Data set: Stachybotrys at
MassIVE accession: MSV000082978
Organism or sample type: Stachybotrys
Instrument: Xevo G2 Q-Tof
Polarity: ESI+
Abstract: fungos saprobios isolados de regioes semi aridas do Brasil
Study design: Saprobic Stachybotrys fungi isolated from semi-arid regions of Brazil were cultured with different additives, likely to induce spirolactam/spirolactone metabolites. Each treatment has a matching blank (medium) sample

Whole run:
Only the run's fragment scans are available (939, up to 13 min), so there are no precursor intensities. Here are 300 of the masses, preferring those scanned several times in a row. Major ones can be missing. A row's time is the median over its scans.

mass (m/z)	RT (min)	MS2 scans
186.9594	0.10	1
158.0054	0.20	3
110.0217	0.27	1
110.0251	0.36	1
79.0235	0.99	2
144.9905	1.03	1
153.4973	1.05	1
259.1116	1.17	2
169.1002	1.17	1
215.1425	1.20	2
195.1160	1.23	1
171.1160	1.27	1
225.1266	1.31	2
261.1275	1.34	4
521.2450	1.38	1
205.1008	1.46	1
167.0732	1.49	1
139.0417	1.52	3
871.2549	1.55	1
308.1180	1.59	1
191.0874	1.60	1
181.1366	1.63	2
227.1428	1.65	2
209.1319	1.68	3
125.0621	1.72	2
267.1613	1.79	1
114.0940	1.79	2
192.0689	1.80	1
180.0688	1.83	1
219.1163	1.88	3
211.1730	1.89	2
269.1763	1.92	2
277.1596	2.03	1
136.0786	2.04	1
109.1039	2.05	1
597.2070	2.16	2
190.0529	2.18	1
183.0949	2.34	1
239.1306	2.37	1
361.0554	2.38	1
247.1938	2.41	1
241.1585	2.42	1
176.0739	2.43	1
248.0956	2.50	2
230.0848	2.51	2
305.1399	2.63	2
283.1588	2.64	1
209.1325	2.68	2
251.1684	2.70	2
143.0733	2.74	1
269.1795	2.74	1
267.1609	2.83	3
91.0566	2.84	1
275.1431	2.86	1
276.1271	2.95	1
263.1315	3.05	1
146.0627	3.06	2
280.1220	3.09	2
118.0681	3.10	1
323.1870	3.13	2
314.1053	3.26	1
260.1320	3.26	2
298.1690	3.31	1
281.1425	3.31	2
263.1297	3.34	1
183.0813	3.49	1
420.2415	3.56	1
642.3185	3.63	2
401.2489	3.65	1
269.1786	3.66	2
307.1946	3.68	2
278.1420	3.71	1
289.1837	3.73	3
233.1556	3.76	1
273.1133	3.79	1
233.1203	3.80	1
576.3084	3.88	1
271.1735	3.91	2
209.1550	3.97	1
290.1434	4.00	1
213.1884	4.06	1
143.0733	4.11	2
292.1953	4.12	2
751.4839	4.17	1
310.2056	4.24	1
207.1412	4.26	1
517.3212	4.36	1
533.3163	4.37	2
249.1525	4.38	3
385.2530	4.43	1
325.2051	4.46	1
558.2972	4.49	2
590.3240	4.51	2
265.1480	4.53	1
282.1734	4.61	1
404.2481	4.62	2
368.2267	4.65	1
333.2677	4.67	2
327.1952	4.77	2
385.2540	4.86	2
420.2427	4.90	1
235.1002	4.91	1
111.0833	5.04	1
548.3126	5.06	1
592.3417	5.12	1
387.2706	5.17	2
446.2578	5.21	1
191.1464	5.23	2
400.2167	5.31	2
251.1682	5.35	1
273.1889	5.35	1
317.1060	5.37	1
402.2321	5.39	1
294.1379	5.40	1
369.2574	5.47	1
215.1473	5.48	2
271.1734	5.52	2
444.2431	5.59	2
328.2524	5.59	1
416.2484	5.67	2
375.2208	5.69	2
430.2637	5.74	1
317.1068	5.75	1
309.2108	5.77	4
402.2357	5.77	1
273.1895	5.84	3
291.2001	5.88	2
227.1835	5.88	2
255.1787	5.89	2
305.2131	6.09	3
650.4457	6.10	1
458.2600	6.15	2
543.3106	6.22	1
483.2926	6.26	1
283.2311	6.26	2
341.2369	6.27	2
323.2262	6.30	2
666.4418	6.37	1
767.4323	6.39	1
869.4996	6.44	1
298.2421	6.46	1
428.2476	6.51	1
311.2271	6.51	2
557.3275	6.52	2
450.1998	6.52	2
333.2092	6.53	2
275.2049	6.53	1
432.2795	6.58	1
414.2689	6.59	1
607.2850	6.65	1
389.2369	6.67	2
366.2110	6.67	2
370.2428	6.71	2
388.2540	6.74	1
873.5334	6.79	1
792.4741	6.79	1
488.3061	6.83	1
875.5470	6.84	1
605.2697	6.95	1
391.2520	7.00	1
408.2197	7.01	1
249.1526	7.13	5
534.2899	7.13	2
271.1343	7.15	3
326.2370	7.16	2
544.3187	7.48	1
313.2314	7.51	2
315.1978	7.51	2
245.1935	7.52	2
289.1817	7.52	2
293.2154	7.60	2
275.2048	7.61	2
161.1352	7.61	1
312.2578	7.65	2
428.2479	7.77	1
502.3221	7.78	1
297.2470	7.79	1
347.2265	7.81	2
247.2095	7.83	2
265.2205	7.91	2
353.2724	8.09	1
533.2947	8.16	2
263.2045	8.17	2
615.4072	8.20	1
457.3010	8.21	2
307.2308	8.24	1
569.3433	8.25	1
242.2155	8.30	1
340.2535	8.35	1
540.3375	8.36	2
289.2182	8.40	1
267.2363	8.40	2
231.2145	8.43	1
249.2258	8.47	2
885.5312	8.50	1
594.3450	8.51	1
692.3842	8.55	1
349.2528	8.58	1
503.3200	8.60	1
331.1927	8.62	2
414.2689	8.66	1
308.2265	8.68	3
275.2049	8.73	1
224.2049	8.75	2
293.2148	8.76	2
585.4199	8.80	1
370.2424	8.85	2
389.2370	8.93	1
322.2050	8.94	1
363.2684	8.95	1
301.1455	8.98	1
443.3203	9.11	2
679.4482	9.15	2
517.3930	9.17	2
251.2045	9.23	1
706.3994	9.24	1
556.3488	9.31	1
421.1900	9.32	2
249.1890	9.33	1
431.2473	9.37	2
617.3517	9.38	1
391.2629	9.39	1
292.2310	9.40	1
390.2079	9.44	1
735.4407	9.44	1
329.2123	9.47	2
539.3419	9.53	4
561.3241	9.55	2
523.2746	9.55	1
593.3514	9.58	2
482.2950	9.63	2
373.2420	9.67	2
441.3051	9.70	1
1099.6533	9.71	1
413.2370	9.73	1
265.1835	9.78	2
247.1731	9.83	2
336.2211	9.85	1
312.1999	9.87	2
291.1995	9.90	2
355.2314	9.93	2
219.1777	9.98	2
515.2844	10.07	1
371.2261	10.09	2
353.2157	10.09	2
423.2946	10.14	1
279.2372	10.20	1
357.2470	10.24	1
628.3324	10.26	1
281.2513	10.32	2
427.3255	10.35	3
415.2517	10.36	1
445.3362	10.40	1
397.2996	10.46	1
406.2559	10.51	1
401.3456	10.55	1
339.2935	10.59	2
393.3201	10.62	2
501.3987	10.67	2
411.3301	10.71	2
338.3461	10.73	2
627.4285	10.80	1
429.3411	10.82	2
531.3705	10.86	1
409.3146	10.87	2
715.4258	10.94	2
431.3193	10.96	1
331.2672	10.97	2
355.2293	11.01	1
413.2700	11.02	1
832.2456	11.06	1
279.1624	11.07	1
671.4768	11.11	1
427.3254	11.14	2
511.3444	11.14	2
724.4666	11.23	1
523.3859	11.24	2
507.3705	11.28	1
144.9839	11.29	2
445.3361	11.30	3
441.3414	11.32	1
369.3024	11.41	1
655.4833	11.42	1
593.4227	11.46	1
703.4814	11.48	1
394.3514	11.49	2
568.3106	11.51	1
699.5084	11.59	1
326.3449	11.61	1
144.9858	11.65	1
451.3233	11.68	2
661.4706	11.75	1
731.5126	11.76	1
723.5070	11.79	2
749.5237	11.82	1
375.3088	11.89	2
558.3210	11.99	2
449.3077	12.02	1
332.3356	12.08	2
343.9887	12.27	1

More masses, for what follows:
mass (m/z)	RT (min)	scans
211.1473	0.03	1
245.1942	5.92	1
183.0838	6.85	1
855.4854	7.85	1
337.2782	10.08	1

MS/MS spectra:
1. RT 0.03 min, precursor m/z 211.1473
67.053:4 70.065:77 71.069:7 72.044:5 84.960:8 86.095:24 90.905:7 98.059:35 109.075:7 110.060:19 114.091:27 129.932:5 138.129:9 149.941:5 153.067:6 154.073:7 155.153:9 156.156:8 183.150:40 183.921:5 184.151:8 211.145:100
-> Tentatively Cyclo(proline-leucine), CC(C)CC1NC(=O)C2CCCN2C1=O or a related isomer (C11H18N2O2, [M+H]+). Class: Carboxylic acids and derivatives.
Peak formulas, by exact mass:
  67.053: C5H7+
  70.065: C4H8N+
  72.044: C3H6NO+
  86.095: C5H12N+
  98.059: C5H8NO+
  109.075: C6H9N2+
  110.060: C6H8NO+
  114.091: C6H12NO+ loss of C5H7NO
  183.150: C10H19N2O+ loss of CO
  211.145: C11H19N2O2+ (precursor)

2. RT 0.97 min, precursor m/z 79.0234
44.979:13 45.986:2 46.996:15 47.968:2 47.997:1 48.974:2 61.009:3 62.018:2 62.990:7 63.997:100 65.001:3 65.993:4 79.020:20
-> Tentatively Dimethyl sulfoxide, C[S+](C)[O-] or a related isomer (C2H6OS, [M+H]+).
Peak formulas, by exact mass:
  44.979: CHS+
  46.996: CH3S+ loss of CH4O
  62.990: CH3OS+ loss of CH4
  79.020: C2H7OS+ (precursor)
Ranked candidates for C2H6OS [M+H]+:
  Dimethyl sulfoxide, C[S+](C)[O-]: 0.18
  2-Mercaptoethanol, OCCS: 0.04
  other: 0.78

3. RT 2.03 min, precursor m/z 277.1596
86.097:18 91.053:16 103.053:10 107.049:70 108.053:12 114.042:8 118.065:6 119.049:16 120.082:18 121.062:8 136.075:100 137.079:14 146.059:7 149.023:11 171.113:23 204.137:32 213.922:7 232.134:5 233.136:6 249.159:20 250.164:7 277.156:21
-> Tentatively Cyclo(Tyr-Leu), CC(C)CC1NC(=O)C(Cc2ccc(O)cc2)NC1=O or a related isomer (C15H20N2O3, [M+H]+). Class: Carboxylic acids and derivatives.
Peak formulas, by exact mass:
  86.097: C5H12N+
  103.053: C8H7+
  107.049: C7H7O+
  118.065: C8H8N+
  119.049: C8H7O+
  120.082: C8H10N+
  136.075: C8H10NO+
  146.059: C9H8NO+
  149.023: C8H5O3+
  171.113: C8H15N2O2+
  204.137: C13H18NO+ loss of C2H3NO2
  232.134: C14H18NO2+ loss of CH3NO
  249.159: C14H21N2O2+ loss of CO
  277.156: C15H21N2O3+ (precursor)

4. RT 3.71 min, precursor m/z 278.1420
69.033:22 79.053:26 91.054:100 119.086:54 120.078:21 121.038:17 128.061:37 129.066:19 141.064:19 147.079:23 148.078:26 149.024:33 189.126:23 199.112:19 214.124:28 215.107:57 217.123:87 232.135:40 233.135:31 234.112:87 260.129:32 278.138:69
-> [M+H]+ of C15H19NO4; best candidate, uncertain: Pinthunamide, CC(=CC(=O)CC12C(=O)OC3(C)CCC1CC32)C(N)=O.
Peak formulas, by exact mass:
  69.033: C4H5O+
  79.053: C6H7+
  91.054: C7H7+
  119.086: C9H11+
  128.061: C10H8+•
  189.126: C13H17O+ loss of C2H3NO3
  199.112: C14H15O+ loss of CH5NO3
  215.107: C14H15O2+ loss of CH5NO2
  217.123: C14H17O2+ loss of CH3NO2
  234.112: C13H16NO3+ loss of C2H4O
  260.129: C15H18NO3+ loss of H2O
  278.138: C15H20NO4+ (precursor)
Ranked candidates for C15H19NO4 [M+H]+:
  Pinthunamide, CC(=CC(=O)CC12C(=O)OC3(C)CCC1CC32)C(N)=O: 0.52
  other: 0.48

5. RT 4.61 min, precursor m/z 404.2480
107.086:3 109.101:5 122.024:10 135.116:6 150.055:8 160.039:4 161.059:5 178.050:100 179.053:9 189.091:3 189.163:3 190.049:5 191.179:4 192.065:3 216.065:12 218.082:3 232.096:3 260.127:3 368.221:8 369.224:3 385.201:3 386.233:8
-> Tentatively Chartarutine A, CC(=CCc1c(O)cc2c(c1O)CNC2=O)CCC=C(C)CCC(O)C(C)(C)O or a related isomer (C23H33NO5, [M+H]+).
Peak formulas, by exact mass:
  109.101: C8H13+
  122.024: C6H4NO2+
  135.116: C10H15+
  150.055: C8H8NO2+
  160.039: C9H6NO2+
  161.059: C10H9O2+
  178.050: C9H8NO3+
  190.049: C10H8NO3+
  216.065: C12H10NO3+
  368.221: C23H30NO3+ loss of 2 H2O
  386.233: C23H32NO4+ loss of H2O
Ranked candidates for C23H33NO5 [M+H]+:
  Chartarutine A, CC(=CCc1c(O)cc2c(c1O)CNC2=O)CCC=C(C)CCC(O)C(C)(C)O: 0.15
  CC(=CCCC1(C)Oc2c(c(O)cc3c2CNC3=O)CC1O)CCCC(C)(C)O: 0.07
  other: 0.78

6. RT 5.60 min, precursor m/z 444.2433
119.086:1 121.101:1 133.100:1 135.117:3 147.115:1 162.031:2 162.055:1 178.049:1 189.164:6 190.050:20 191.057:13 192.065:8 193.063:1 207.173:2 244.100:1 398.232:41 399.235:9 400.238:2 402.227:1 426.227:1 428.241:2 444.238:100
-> Tentatively Stachybotrin H, CC1CCC2C(C)(C)C(O)CCC2(C)C12Cc1c(O)cc3c(c1O2)CN(CC(=O)O)C3=O or a related isomer (C25H33NO6, [M+H]+). Class: Isoindoles and derivatives.
Peak formulas, by exact mass:
  135.117: C10H15+
  189.164: C14H21+
  190.050: C10H8NO3+
  191.057: C10H9NO3+•
  192.065: C10H10NO3+
  207.173: C14H23O+
  398.232: C24H32NO4+ loss of CH2O2
  444.238: C25H34NO6+ (precursor)
Ranked candidates for C25H33NO6 [M+H]+:
  Stachybotrin H, CC1CCC2C(C)(C)C(O)CCC2(C)C12Cc1c(O)cc3c(c1O2)CN(CC(=O)O)C3=O: 0.37
  CC1CCC2C(C)(C)C(O)CCC23Oc2c(c(O)cc4c2CN(CC(=O)O)C4=O)CC13C: 0.11
  other: 0.52

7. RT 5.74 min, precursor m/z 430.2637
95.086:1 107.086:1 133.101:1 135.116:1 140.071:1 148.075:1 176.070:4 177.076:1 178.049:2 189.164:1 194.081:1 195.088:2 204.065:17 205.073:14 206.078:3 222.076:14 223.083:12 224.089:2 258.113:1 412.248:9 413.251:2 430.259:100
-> Likely Stachybotramide, CC1CCC2C(C)(C)C(O)CCC2(C)C12Cc1c(O)cc3c(c1O2)CN(CCO)C3=O or a close isomer (C25H35NO5, [M+H]+).
Peak formulas, by exact mass:
  135.116: C10H15+
  140.071: C7H10NO2+
  148.075: C9H10NO+
  176.070: C10H10NO2+
  178.049: C9H8NO3+
  189.164: C14H21+
  194.081: C10H12NO3+
  204.065: C11H10NO3+
  205.073: C11H11NO3+•
  222.076: C11H12NO4+
  223.083: C11H13NO4+•
  412.248: C25H34NO4+ loss of H2O
  430.259: C25H36NO5+ (precursor)
Ranked candidates for C25H35NO5 [M+H]+:
  Stachybotramide, CC1CCC2C(C)(C)C(O)CCC2(C)C12Cc1c(O)cc3c(c1O2)CN(CCO)C3=O: 0.24
  Stachybotrin, CC1CCC2C(C)(C)C(O)CCC2(C)C12Cc1c(O)cc(C3=NCCO3)c(CO)c1O2: 0.08
  Chartarlactam H, CC1CCC2C(C)(C)C(O)CCC2(C)C12Cc1c(O)cc3c(c1O2)C(=O)N(CCO)C3: 0.05
  Spirodihydrobenzofuranlactam II, CC1CCC2C(C)(C)C(O)CCC2(C)C12Cc1c(cc3c(c1O)CN(CCO)C3=O)O2: 0.05
  other: 0.58

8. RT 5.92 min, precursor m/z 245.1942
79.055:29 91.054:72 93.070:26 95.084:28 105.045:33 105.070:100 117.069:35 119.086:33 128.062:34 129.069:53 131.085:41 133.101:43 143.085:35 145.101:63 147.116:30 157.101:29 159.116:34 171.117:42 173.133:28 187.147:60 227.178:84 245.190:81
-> A weak lead: FA 17:4, C17H26O2, [M+H-H2O]+.
Peak formulas, by exact mass:
  79.055: C6H7+
  91.054: C7H7+
  93.070: C7H9+
  105.070: C8H9+
  117.069: C9H9+
  119.086: C9H11+
  128.062: C10H8+•
  129.069: C10H9+
  131.085: C10H11+
  133.101: C10H13+
  143.085: C11H11+
  145.101: C11H13+
  147.116: C11H15+ loss of C6H10O
  157.101: C12H13+ loss of C5H12O
  159.116: C12H15+ loss of C5H10O
  171.117: C13H15+ loss of C4H10O
  173.133: C13H17+ loss of C4H8O
  187.147: C14H19+ loss of C3H6O
  227.178: C17H23+ loss of H2O
  245.190: C17H25O+ (precursor)

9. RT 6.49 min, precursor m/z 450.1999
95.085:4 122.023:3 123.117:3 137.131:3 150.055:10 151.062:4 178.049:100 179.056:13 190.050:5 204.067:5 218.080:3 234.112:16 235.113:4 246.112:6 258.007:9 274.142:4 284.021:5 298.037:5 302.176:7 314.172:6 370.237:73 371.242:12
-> Tentatively Chartarutine C, CC(C)=CCCC(C)=CCCC(C)=CCc1c(O)cc2c(c1OS(=O)(=O)O)CNC2=O or a related isomer (C23H31NO6S, [M+H]+). Class: Prenol lipids.
Peak formulas, by exact mass:
  95.085: C7H11+
  150.055: C8H8NO2+
  178.049: C9H8NO3+
  190.050: C10H8NO3+
  204.067: C8H14NO3S+
  234.112: C13H16NO3+
  246.112: C14H16NO3+
  258.007: C9H8NO6S+
  284.021: C11H10NO6S+
  298.037: C12H12NO6S+
  370.237: C23H32NO3+ loss of SO3
Ranked candidates for C23H31NO6S [M+H]+:
  Chartarutine C, CC(C)=CCCC(C)=CCCC(C)=CCc1c(O)cc2c(c1OS(=O)(=O)O)CNC2=O: 0.11
  other: 0.89

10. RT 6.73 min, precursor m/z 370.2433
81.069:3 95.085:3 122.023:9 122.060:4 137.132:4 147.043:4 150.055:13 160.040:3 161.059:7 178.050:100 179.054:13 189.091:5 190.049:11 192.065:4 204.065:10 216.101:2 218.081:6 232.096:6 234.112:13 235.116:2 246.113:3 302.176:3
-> Tentatively Chartarutine B, CC(C)=CCCC(C)=CCCC(C)=CCc1c(O)cc2c(c1O)CNC2=O or a related isomer (C23H31NO3, [M+H]+).
Peak formulas, by exact mass:
  122.023: C6H4NO2+
  122.060: C7H8NO+
  137.132: C10H17+
  147.043: C9H7O2+
  150.055: C8H8NO2+
  161.059: C10H9O2+
  178.050: C9H8NO3+
  189.091: C12H13O2+
  190.049: C10H8NO3+
  192.065: C10H10NO3+
  204.065: C11H10NO3+
  218.081: C12H12NO3+
  232.096: C13H14NO3+
  234.112: C13H16NO3+
Ranked candidates for C23H31NO3 [M+H]+:
  Chartarutine B, CC(C)=CCCC(C)=CCCC(C)=CCc1c(O)cc2c(c1O)CNC2=O: 0.24
  other: 0.76

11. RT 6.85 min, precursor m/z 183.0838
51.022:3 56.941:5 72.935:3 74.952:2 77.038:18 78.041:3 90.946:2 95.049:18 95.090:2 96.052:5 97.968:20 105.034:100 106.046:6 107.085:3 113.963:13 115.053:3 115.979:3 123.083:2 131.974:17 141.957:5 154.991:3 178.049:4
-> Likely Benzophenone, O=C(c1ccccc1)c1ccccc1 (C13H10O, [M+H]+). Class: Benzene and substituted derivatives.
Peak formulas, by exact mass:
  77.038: C6H5+ phenyl
  95.049: C6H7O+ loss of C7H4
  105.034: C7H5O+ benzoyl
Ranked candidates for C13H10O [M+H]+:
  Benzophenone, O=C(c1ccccc1)c1ccccc1: 0.71
  1-phenylhepta-2,4-diyn-1-one, CCC#CC#CC(=O)c1ccccc1: 0.06
  2-cyclopenta-2,4-dien-1-ylidene-1-phenylethanone, O=C(C=C1C=CC=C1)c1ccccc1: 0.05
  C=C1C=CC=C1C(=O)c1ccccc1 (in silico): 0.03
  other: 0.15

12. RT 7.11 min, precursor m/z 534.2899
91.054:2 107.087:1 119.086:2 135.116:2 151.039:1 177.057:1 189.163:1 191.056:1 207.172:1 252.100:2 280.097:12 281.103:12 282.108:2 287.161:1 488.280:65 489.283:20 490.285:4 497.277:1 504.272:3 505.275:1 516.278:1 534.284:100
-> Tentatively CC1CCC2C(C)(C)C(O)CCC2(C)C12Cc1c(O)cc3c(c1O2)CN(C(Cc1ccccc1)C(=O)O)C3=O or a related isomer (C32H39NO6, [M+H]+). Class: Carboxylic acids and derivatives.
Peak formulas, by exact mass:
  280.097: C17H14NO3+
  488.280: C31H38NO4+ loss of CH2O2
  504.272: C31H38NO5+ loss of CH2O
  534.284: C32H40NO6+ (precursor)
Ranked candidates for C32H39NO6 [M+H]+:
  CC1CCC2C(C)(C)C(O)CCC2(C)C12Cc1c(O)cc3c(c1O2)CN(C(Cc1ccccc1)C(=O)O)C3=O: 0.40
  CC1CCC2C(C)(C)C(O)CCC23Oc2c(c(OCc4ccccc4)cc4c2CN(CC(=O)O)C4=O)CC13C: 0.17
  other: 0.43

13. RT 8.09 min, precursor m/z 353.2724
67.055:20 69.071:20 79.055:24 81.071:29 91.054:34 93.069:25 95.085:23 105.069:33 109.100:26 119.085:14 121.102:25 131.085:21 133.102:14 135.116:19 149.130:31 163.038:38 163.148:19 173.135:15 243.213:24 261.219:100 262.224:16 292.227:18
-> A weak lead: MG 18:3, C21H36O4, [M+H]+.
Peak formulas, by exact mass:
  67.055: C5H7+
  79.055: C6H7+
  81.071: C6H9+
  91.054: C7H7+
  93.069: C7H9+
  95.085: C7H11+
  105.069: C8H9+
  109.100: C8H13+
  119.085: C9H11+
  131.085: C10H11+
  133.102: C10H13+
  135.116: C10H15+
  163.148: C12H19+
  261.219: C18H29O+ loss of C3H8O3

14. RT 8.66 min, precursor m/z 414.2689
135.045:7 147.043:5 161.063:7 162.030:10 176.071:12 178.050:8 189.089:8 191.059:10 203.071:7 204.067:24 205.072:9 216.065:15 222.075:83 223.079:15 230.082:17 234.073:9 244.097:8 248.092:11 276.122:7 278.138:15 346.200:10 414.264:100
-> [M+H]+ of C25H35NO4; best candidate, uncertain: CC(C)=CCCC(C)=CCCC(C)=CCc1c(O)cc2c(c1O)CN(CCO)C2=O.
Peak formulas, by exact mass:
  147.043: C9H7O2+
  162.030: C9H6O3+•
  176.071: C10H10NO2+
  178.050: C9H8NO3+
  189.089: C12H13O2+
  203.071: C12H11O3+
  216.065: C12H10NO3+
  222.075: C11H12NO4+
  230.082: C13H12NO3+
  244.097: C14H14NO3+
  248.092: C13H14NO4+
  276.122: C15H18NO4+
  278.138: C15H20NO4+
  346.200: C20H28NO4+ loss of C5H8
  414.264: C25H36NO4+ (precursor)
Ranked candidates for C25H35NO4 [M+H]+:
  CC(C)=CCCC(C)=CCCC(C)=CCc1c(O)cc2c(c1O)CN(CCO)C2=O: 0.63
  CC(C)=CCCC(C)=CCCC1(C)CCc2c(O)cc3c(c2O1)CN(CCO)C3=O (in silico): 0.03
  other: 0.34

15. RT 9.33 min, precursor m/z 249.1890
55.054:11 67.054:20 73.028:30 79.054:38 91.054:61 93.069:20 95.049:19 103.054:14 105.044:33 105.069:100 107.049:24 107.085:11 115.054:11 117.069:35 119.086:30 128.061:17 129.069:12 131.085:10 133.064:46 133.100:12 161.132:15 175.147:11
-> A weak lead: FA 14:4 ethyl ester, C16H24O2, [M+H]+.
Peak formulas, by exact mass:
  55.054: C4H7+
  67.054: C5H7+
  73.028: C3H5O2+
  79.054: C6H7+
  91.054: C7H7+
  93.069: C7H9+
  95.049: C6H7O+
  103.054: C8H7+
  105.069: C8H9+
  107.049: C7H7O+
  107.085: C8H11+
  115.054: C9H7+
  117.069: C9H9+
  119.086: C9H11+
  128.061: C10H8+•
  129.069: C10H9+
  131.085: C10H11+
  133.064: C9H9O+
  133.100: C10H13+
  161.132: C12H17+ loss of C4H8O2
  175.147: C13H19+ loss of C3H6O2

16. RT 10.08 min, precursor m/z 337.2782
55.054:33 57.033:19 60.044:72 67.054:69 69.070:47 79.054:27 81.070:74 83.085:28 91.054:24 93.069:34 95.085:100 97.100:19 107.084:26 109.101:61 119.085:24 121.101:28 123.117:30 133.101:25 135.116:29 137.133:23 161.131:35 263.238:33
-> A weak lead: MG 18:2, C21H38O4, [M+H-H2O]+.
Peak formulas, by exact mass:
  55.054: C4H7+
  57.033: C3H5O+
  67.054: C5H7+
  69.070: C5H9+
  79.054: C6H7+
  81.070: C6H9+
  83.085: C6H11+
  91.054: C7H7+
  93.069: C7H9+
  95.085: C7H11+
  97.100: C7H13+
  107.084: C8H11+
  109.101: C8H13+
  119.085: C9H11+
  121.101: C9H13+
  123.117: C9H15+
  133.101: C10H13+
  135.116: C10H15+
  137.133: C10H17+
  161.131: C12H17+
  263.238: C18H31O+ loss of C3H6O2

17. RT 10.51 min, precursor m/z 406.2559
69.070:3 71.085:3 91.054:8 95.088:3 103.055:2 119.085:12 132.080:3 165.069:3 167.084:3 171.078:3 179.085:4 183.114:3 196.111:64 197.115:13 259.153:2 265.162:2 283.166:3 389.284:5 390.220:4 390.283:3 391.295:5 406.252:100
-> Likely diAMS, CC(C)(c1ccccc1)c1ccc(Nc2ccc(C(C)(C)c3ccccc3)cc2)cc1 (C30H31N, [M+H]+).
Peak formulas, by exact mass:
  69.070: C5H9+
  71.085: C5H11+
  91.054: C7H7+
  119.085: C9H11+ (piece *C(C)(C)c1ccccc1)
  132.080: C9H10N+
  165.069: C13H9+
  167.084: C13H11+
  179.085: C14H11+
  196.111: C14H14N+
  390.220: C29H28N+ loss of CH4
  406.252: C30H32N+ (precursor)
Ranked candidates for C30H31N [M+H]+:
  diAMS, CC(C)(c1ccccc1)c1ccc(Nc2ccc(C(C)(C)c3ccccc3)cc2)cc1: 0.82
  other: 0.18

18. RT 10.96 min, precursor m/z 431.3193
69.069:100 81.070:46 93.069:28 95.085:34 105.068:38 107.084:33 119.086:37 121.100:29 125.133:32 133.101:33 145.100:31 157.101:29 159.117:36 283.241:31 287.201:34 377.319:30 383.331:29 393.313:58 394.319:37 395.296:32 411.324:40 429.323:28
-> Likely Hecogenin, CC1CCC2(OC1)OC1CC3C4CCC5CC(O)CCC5(C)C4CC(=O)C3(C)C1C2C or a close isomer (C27H42O4, [M+H]+).
Peak formulas, by exact mass:
  69.069: C5H9+
  81.070: C6H9+
  93.069: C7H9+
  95.085: C7H11+
  119.086: C9H11+
  125.133: C9H17+
  133.101: C10H13+
  145.100: C11H13+
  157.101: C12H13+
  159.117: C12H15+
  283.241: C21H31+
  287.201: C19H27O2+
  395.296: C27H39O2+ loss of 2 H2O
Ranked candidates for C27H42O4 [M+H]+:
  Hecogenin, CC1CCC2(OC1)OC1CC3C4CCC5CC(O)CCC5(C)C4CC(=O)C3(C)C1C2C: 0.32
  CC1=C(CCC(C)CO)OC2CC3C4CCC5CC(O)CCC5(C)C4CC(=O)C3(C)C12: 0.10
  CC1CCC2(OC1)OC1C(O)C3C4CCC5CCCCC5(C)C4CC(=O)C3(C)C1C2C: 0.06
  CC1CCC2(OC1)OC1CC3C4CCC5CC(O)CCC5(C)C4C(=O)CC3(C)C1C2C: 0.04
  other: 0.48

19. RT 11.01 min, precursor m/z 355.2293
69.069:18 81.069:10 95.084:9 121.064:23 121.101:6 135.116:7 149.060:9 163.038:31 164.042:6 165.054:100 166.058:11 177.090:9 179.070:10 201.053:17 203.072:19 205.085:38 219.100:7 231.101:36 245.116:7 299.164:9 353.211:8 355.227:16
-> Likely CC(C)=CCCC(C)=CCCC1(C)C=Cc2c(O)cc(C)c(C=O)c2O1 or a close isomer (C23H30O3, [M+H]+).
Peak formulas, by exact mass:
  69.069: C5H9+
  81.069: C6H9+
  95.084: C7H11+
  121.064: C8H9O+
  121.101: C9H13+
  135.116: C10H15+
  149.060: C9H9O2+
  163.038: C9H7O3+
  165.054: C9H9O3+
  177.090: C11H13O2+
  179.070: C10H11O3+
  205.085: C12H13O3+
  219.100: C13H15O3+
  231.101: C14H15O3+
  245.116: C15H17O3+
  299.164: C19H23O3+ loss of C4H8
  355.227: C23H31O3+ (precursor)

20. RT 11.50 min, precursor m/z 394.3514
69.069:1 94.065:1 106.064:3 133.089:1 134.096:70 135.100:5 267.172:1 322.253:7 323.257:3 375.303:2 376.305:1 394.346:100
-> Likely DODPA, CC(C)(C)CC(C)(C)c1ccc(Nc2ccc(C(C)(C)CC(C)(C)C)cc2)cc1 (C28H43N, [M+H]+).
Peak formulas, by exact mass:
  106.064: C7H8N+
  134.096: C9H12N+
  322.253: C23H32N+ (piece *C(C)(C)c1ccc(Nc2ccc(C(C)(C)CC(C)(C)C)cc2)cc1)
  394.346: C28H44N+ (precursor)
Ranked candidates for C28H43N [M+H]+:
  DODPA, CC(C)(C)CC(C)(C)c1ccc(Nc2ccc(C(C)(C)CC(C)(C)C)cc2)cc1: 0.79
  other: 0.21

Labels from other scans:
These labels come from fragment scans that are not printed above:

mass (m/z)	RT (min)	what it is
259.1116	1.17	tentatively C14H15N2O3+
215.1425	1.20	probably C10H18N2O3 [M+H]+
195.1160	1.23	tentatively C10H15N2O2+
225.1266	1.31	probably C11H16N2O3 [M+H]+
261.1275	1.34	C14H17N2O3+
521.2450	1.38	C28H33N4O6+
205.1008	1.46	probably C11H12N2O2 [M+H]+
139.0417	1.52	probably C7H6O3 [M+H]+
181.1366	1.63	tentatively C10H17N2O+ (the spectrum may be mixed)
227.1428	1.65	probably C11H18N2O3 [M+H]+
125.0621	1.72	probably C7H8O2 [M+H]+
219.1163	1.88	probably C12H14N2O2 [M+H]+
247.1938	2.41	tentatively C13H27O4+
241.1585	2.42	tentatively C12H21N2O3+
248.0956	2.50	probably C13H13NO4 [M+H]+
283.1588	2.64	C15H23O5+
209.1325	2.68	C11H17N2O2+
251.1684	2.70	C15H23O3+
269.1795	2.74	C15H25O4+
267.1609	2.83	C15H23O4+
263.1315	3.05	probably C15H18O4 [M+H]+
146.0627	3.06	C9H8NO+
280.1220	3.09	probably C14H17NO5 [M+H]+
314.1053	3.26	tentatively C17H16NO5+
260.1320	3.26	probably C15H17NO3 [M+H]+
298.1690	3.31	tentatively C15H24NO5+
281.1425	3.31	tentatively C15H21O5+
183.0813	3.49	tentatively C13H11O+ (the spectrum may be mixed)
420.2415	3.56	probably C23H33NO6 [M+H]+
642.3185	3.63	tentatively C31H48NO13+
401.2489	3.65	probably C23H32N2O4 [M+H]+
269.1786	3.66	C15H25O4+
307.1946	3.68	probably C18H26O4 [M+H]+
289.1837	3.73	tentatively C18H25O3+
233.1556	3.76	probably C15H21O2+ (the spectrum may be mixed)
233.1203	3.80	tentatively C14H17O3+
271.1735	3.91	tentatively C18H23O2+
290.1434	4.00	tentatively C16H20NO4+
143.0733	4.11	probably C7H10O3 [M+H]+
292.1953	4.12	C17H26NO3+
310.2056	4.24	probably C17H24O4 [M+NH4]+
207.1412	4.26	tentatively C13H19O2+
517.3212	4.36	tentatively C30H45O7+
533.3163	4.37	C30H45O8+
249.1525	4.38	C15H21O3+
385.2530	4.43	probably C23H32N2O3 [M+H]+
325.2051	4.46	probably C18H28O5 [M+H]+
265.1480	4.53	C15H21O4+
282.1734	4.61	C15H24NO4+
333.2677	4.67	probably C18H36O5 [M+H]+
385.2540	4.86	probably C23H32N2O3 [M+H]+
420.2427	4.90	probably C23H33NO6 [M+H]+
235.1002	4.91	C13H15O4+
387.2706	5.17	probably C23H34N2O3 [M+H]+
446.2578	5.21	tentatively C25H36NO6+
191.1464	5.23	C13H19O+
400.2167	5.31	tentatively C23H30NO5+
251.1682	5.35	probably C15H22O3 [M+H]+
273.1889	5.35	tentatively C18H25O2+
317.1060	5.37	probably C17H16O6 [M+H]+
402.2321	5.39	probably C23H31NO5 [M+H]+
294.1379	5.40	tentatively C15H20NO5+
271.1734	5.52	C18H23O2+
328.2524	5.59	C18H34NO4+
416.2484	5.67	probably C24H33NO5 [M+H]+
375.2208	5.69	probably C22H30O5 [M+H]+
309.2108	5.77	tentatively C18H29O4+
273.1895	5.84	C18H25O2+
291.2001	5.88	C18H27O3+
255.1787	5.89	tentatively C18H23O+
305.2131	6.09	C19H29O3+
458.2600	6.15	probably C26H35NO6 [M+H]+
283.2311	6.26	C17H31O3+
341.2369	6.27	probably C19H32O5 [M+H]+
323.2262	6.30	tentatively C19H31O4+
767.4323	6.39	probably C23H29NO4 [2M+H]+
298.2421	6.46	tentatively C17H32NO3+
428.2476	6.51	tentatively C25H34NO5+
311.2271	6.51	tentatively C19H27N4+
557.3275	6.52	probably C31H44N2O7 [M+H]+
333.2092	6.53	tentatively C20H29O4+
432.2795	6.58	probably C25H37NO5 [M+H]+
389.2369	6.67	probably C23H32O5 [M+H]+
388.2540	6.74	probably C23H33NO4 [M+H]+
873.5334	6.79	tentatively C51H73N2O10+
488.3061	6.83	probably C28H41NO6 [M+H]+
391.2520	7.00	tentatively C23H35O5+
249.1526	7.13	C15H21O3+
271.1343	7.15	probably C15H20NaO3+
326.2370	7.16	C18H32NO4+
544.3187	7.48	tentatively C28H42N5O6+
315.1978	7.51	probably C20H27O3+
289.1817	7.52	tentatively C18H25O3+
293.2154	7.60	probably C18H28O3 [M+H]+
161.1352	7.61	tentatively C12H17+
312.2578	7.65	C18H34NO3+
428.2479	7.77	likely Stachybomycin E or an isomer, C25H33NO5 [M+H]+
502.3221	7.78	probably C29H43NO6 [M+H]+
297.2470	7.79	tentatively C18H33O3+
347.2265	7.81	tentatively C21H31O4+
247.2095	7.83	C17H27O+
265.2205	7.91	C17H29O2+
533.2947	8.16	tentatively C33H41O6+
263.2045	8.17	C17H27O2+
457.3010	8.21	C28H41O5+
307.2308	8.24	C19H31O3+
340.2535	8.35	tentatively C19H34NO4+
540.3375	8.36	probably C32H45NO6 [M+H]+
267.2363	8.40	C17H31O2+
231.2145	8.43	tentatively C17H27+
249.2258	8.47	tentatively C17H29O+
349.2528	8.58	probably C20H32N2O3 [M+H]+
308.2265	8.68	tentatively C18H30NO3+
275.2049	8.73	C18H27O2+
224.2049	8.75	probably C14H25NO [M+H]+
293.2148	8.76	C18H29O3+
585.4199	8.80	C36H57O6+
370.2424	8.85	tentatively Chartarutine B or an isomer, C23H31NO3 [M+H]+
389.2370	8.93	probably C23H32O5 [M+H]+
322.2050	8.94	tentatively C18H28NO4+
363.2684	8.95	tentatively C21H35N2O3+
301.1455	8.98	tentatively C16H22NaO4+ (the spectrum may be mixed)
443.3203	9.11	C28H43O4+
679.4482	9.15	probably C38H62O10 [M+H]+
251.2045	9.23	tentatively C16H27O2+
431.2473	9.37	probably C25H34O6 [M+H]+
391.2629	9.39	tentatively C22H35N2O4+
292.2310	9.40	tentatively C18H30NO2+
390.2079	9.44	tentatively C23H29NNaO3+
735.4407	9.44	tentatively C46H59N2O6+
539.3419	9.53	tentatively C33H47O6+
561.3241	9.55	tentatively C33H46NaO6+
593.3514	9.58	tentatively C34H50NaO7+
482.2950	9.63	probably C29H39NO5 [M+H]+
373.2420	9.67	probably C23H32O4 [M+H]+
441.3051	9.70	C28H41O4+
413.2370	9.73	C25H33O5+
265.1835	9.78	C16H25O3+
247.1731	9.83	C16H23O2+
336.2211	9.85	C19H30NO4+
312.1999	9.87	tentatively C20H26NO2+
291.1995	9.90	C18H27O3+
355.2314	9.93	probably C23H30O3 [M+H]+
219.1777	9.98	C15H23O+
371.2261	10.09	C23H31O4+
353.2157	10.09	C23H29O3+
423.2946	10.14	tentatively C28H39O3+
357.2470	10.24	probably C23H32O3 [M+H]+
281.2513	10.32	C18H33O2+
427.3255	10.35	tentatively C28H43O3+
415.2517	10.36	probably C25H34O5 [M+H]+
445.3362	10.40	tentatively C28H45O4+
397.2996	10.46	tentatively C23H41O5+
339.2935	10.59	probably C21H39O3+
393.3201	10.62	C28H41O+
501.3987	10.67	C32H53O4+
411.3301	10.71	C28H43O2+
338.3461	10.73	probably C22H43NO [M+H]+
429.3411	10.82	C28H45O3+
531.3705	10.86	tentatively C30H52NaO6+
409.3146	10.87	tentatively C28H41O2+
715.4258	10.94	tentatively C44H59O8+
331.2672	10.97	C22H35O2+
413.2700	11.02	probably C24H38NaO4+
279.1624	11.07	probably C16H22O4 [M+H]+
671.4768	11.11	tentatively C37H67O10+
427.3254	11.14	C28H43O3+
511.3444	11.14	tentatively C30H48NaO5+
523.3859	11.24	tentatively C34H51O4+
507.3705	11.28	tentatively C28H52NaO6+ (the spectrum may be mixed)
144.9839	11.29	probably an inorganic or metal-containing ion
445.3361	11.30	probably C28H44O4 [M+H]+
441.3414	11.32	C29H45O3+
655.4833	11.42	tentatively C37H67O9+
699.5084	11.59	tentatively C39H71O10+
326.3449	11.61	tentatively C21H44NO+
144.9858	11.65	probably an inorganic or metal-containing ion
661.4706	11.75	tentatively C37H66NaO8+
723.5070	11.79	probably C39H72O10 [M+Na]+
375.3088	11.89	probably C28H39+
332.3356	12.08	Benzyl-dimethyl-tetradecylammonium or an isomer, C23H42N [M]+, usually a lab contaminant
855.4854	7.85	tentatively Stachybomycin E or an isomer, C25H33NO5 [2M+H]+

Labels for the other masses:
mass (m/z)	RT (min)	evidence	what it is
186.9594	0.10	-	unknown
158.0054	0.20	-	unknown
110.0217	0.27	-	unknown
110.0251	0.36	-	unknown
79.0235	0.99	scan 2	tentatively Dimethyl sulfoxide or an isomer, C2H6OS [M+H]+, usually a lab contaminant
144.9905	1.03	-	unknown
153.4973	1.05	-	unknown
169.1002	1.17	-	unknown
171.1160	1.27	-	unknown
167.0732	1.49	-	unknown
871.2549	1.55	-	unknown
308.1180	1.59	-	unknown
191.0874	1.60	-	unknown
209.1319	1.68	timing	probably [M+H-H2O]+ of the molecule that gives 227.1428 (C11H18N2O3)
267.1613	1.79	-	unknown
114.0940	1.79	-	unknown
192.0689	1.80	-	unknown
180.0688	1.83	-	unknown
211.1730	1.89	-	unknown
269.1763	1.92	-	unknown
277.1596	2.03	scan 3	tentatively Cyclo(Tyr-Leu) or an isomer, C15H20N2O3 [M+H]+
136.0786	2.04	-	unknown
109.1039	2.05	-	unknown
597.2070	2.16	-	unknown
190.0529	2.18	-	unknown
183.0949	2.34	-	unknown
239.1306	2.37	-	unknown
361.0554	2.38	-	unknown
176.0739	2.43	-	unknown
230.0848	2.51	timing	probably [M+H-H2O]+ of the molecule that gives 248.0956 (C13H13NO4)
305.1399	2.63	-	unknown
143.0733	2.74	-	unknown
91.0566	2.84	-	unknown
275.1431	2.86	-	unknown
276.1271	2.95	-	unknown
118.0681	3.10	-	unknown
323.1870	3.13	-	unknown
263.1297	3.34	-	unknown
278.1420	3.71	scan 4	tentatively Pinthunamide, C15H19NO4 [M+H]+
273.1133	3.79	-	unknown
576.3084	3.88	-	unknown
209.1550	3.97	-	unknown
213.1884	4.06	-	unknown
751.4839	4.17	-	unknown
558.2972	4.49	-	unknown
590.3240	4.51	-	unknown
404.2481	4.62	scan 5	tentatively Chartarutine A or an isomer, C23H33NO5 [M+H]+
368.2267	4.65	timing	probably [M+H-2H2O]+ of the molecule that gives 404.2481 (tentatively Chartarutine A or an isomer)
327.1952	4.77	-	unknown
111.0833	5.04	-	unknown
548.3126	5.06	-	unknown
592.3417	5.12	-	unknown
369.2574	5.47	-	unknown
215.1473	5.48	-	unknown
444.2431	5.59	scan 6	tentatively Stachybotrin H or an isomer, C25H33NO6 [M+H]+
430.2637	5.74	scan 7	likely Stachybotramide or an isomer, C25H35NO5 [M+H]+
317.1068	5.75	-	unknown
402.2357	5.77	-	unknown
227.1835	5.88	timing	probably [M+H-2H2O]+ of the molecule that gives 245.1942 (tentatively FA 17:4)
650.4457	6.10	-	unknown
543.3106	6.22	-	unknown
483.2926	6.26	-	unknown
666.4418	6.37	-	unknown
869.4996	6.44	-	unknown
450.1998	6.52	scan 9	tentatively Chartarutine C or an isomer, C23H31NO6S [M+H]+
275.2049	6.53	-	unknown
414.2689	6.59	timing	probably [M+H-H2O]+ of the molecule that gives 432.2795 (C25H37NO5)
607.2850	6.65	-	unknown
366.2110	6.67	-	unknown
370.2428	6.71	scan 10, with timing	tentatively Chartarutine B or an isomer, C23H31NO3 [M+H]+, though it may just be [M+H-H2O]+ of the molecule that gives 388.2540 (C23H33NO4)
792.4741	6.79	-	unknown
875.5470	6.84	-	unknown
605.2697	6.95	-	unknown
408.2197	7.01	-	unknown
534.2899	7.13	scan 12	tentatively CC1CCC2C(C)(C)C(O)CCC2(C)C12Cc1c(O)cc3c(c1O2)CN(C(Cc1ccccc1)C(=O)O)C3=O or an isomer, C32H39NO6 [M+H]+
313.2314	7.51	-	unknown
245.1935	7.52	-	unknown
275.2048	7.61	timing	probably [M+H-H2O]+ of the molecule that gives 293.2154 (C18H28O3)
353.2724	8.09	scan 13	tentatively MG 18:3, C21H36O4 [M+H]+
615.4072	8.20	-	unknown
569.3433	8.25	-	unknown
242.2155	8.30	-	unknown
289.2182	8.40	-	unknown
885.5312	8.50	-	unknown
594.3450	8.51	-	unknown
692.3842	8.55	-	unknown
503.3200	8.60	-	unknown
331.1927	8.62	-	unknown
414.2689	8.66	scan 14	tentatively CC(C)=CCCC(C)=CCCC(C)=CCc1c(O)cc2c(c1O)CN(CCO)C2=O, C25H35NO4 [M+H]+
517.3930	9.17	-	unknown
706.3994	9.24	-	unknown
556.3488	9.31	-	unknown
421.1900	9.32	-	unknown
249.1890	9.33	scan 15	tentatively FA 14:4 ethyl ester, C16H24O2 [M+H]+
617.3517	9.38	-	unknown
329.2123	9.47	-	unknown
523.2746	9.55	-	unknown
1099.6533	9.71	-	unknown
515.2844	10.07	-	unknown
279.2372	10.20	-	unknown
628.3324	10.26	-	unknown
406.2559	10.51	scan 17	likely diAMS, C30H31N [M+H]+, usually a lab contaminant
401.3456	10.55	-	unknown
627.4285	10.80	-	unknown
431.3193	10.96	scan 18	likely Hecogenin or an isomer, C27H42O4 [M+H]+
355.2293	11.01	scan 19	likely CC(C)=CCCC(C)=CCCC1(C)C=Cc2c(O)cc(C)c(C=O)c2O1 or an isomer, C23H30O3 [M+H]+
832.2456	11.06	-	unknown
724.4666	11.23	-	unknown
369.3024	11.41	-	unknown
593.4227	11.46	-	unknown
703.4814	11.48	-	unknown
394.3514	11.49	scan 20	likely DODPA, C28H43N [M+H]+, usually a lab contaminant
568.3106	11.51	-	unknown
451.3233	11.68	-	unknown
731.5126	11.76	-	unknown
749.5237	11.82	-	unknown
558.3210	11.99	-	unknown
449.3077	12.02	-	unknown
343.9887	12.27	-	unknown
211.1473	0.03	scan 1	tentatively Cyclo(proline-leucine) or an isomer, C11H18N2O2 [M+H]+
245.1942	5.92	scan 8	tentatively FA 17:4, C17H26O2 [M+H-H2O]+
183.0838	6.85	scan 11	likely Benzophenone, C13H10O [M+H]+, usually a lab contaminant
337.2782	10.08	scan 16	tentatively MG 18:2, C21H38O4 [M+H-H2O]+

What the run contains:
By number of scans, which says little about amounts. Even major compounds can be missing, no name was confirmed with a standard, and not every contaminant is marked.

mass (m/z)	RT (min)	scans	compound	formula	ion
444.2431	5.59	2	tentatively Stachybotrin H or an isomer	C25H33NO6	[M+H]+
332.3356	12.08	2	Benzyl-dimethyl-tetradecylammonium or an isomer, usually a lab contaminant	C23H42N	[M]+
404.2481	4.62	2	tentatively Chartarutine A or an isomer	C23H33NO5	[M+H]+
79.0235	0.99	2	tentatively Dimethyl sulfoxide or an isomer, usually a lab contaminant	C2H6OS	[M+H]+
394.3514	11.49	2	likely DODPA, usually a lab contaminant	C28H43N	[M+H]+
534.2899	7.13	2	tentatively CC1CCC2C(C)(C)C(O)CCC2(C)C12Cc1c(O)cc3c(c1O2)CN(C(Cc1ccccc1)C(=O)O)C3=O or an isomer	C32H39NO6	[M+H]+
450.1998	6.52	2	tentatively Chartarutine C or an isomer	C23H31NO6S	[M+H]+
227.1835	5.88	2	tentatively FA 17:4	C17H26O2	probably [M+H-2H2O]+
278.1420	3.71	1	tentatively Pinthunamide	C15H19NO4	[M+H]+
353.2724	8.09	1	tentatively MG 18:3	C21H36O4	[M+H]+
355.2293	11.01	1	likely CC(C)=CCCC(C)=CCCC1(C)C=Cc2c(O)cc(C)c(C=O)c2O1 or an isomer	C23H30O3	[M+H]+
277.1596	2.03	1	tentatively Cyclo(Tyr-Leu) or an isomer	C15H20N2O3	[M+H]+
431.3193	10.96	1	likely Hecogenin or an isomer	C27H42O4	[M+H]+
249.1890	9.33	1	tentatively FA 14:4 ethyl ester	C16H24O2	[M+H]+
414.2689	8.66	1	tentatively CC(C)=CCCC(C)=CCCC(C)=CCc1c(O)cc2c(c1O)CN(CCO)C2=O	C25H35NO4	[M+H]+
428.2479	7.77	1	likely Stachybomycin E or an isomer	C25H33NO5	[M+H]+
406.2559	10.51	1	likely diAMS, usually a lab contaminant	C30H31N	[M+H]+
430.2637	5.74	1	likely Stachybotramide or an isomer	C25H35NO5	[M+H]+
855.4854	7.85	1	tentatively Stachybomycin E or an isomer	C25H33NO5	[2M+H]+
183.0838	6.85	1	likely Benzophenone, usually a lab contaminant	C13H10O	[M+H]+
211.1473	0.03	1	tentatively Cyclo(proline-leucine) or an isomer	C11H18N2O2	[M+H]+
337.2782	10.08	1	tentatively MG 18:2	C21H38O4	[M+H-H2O]+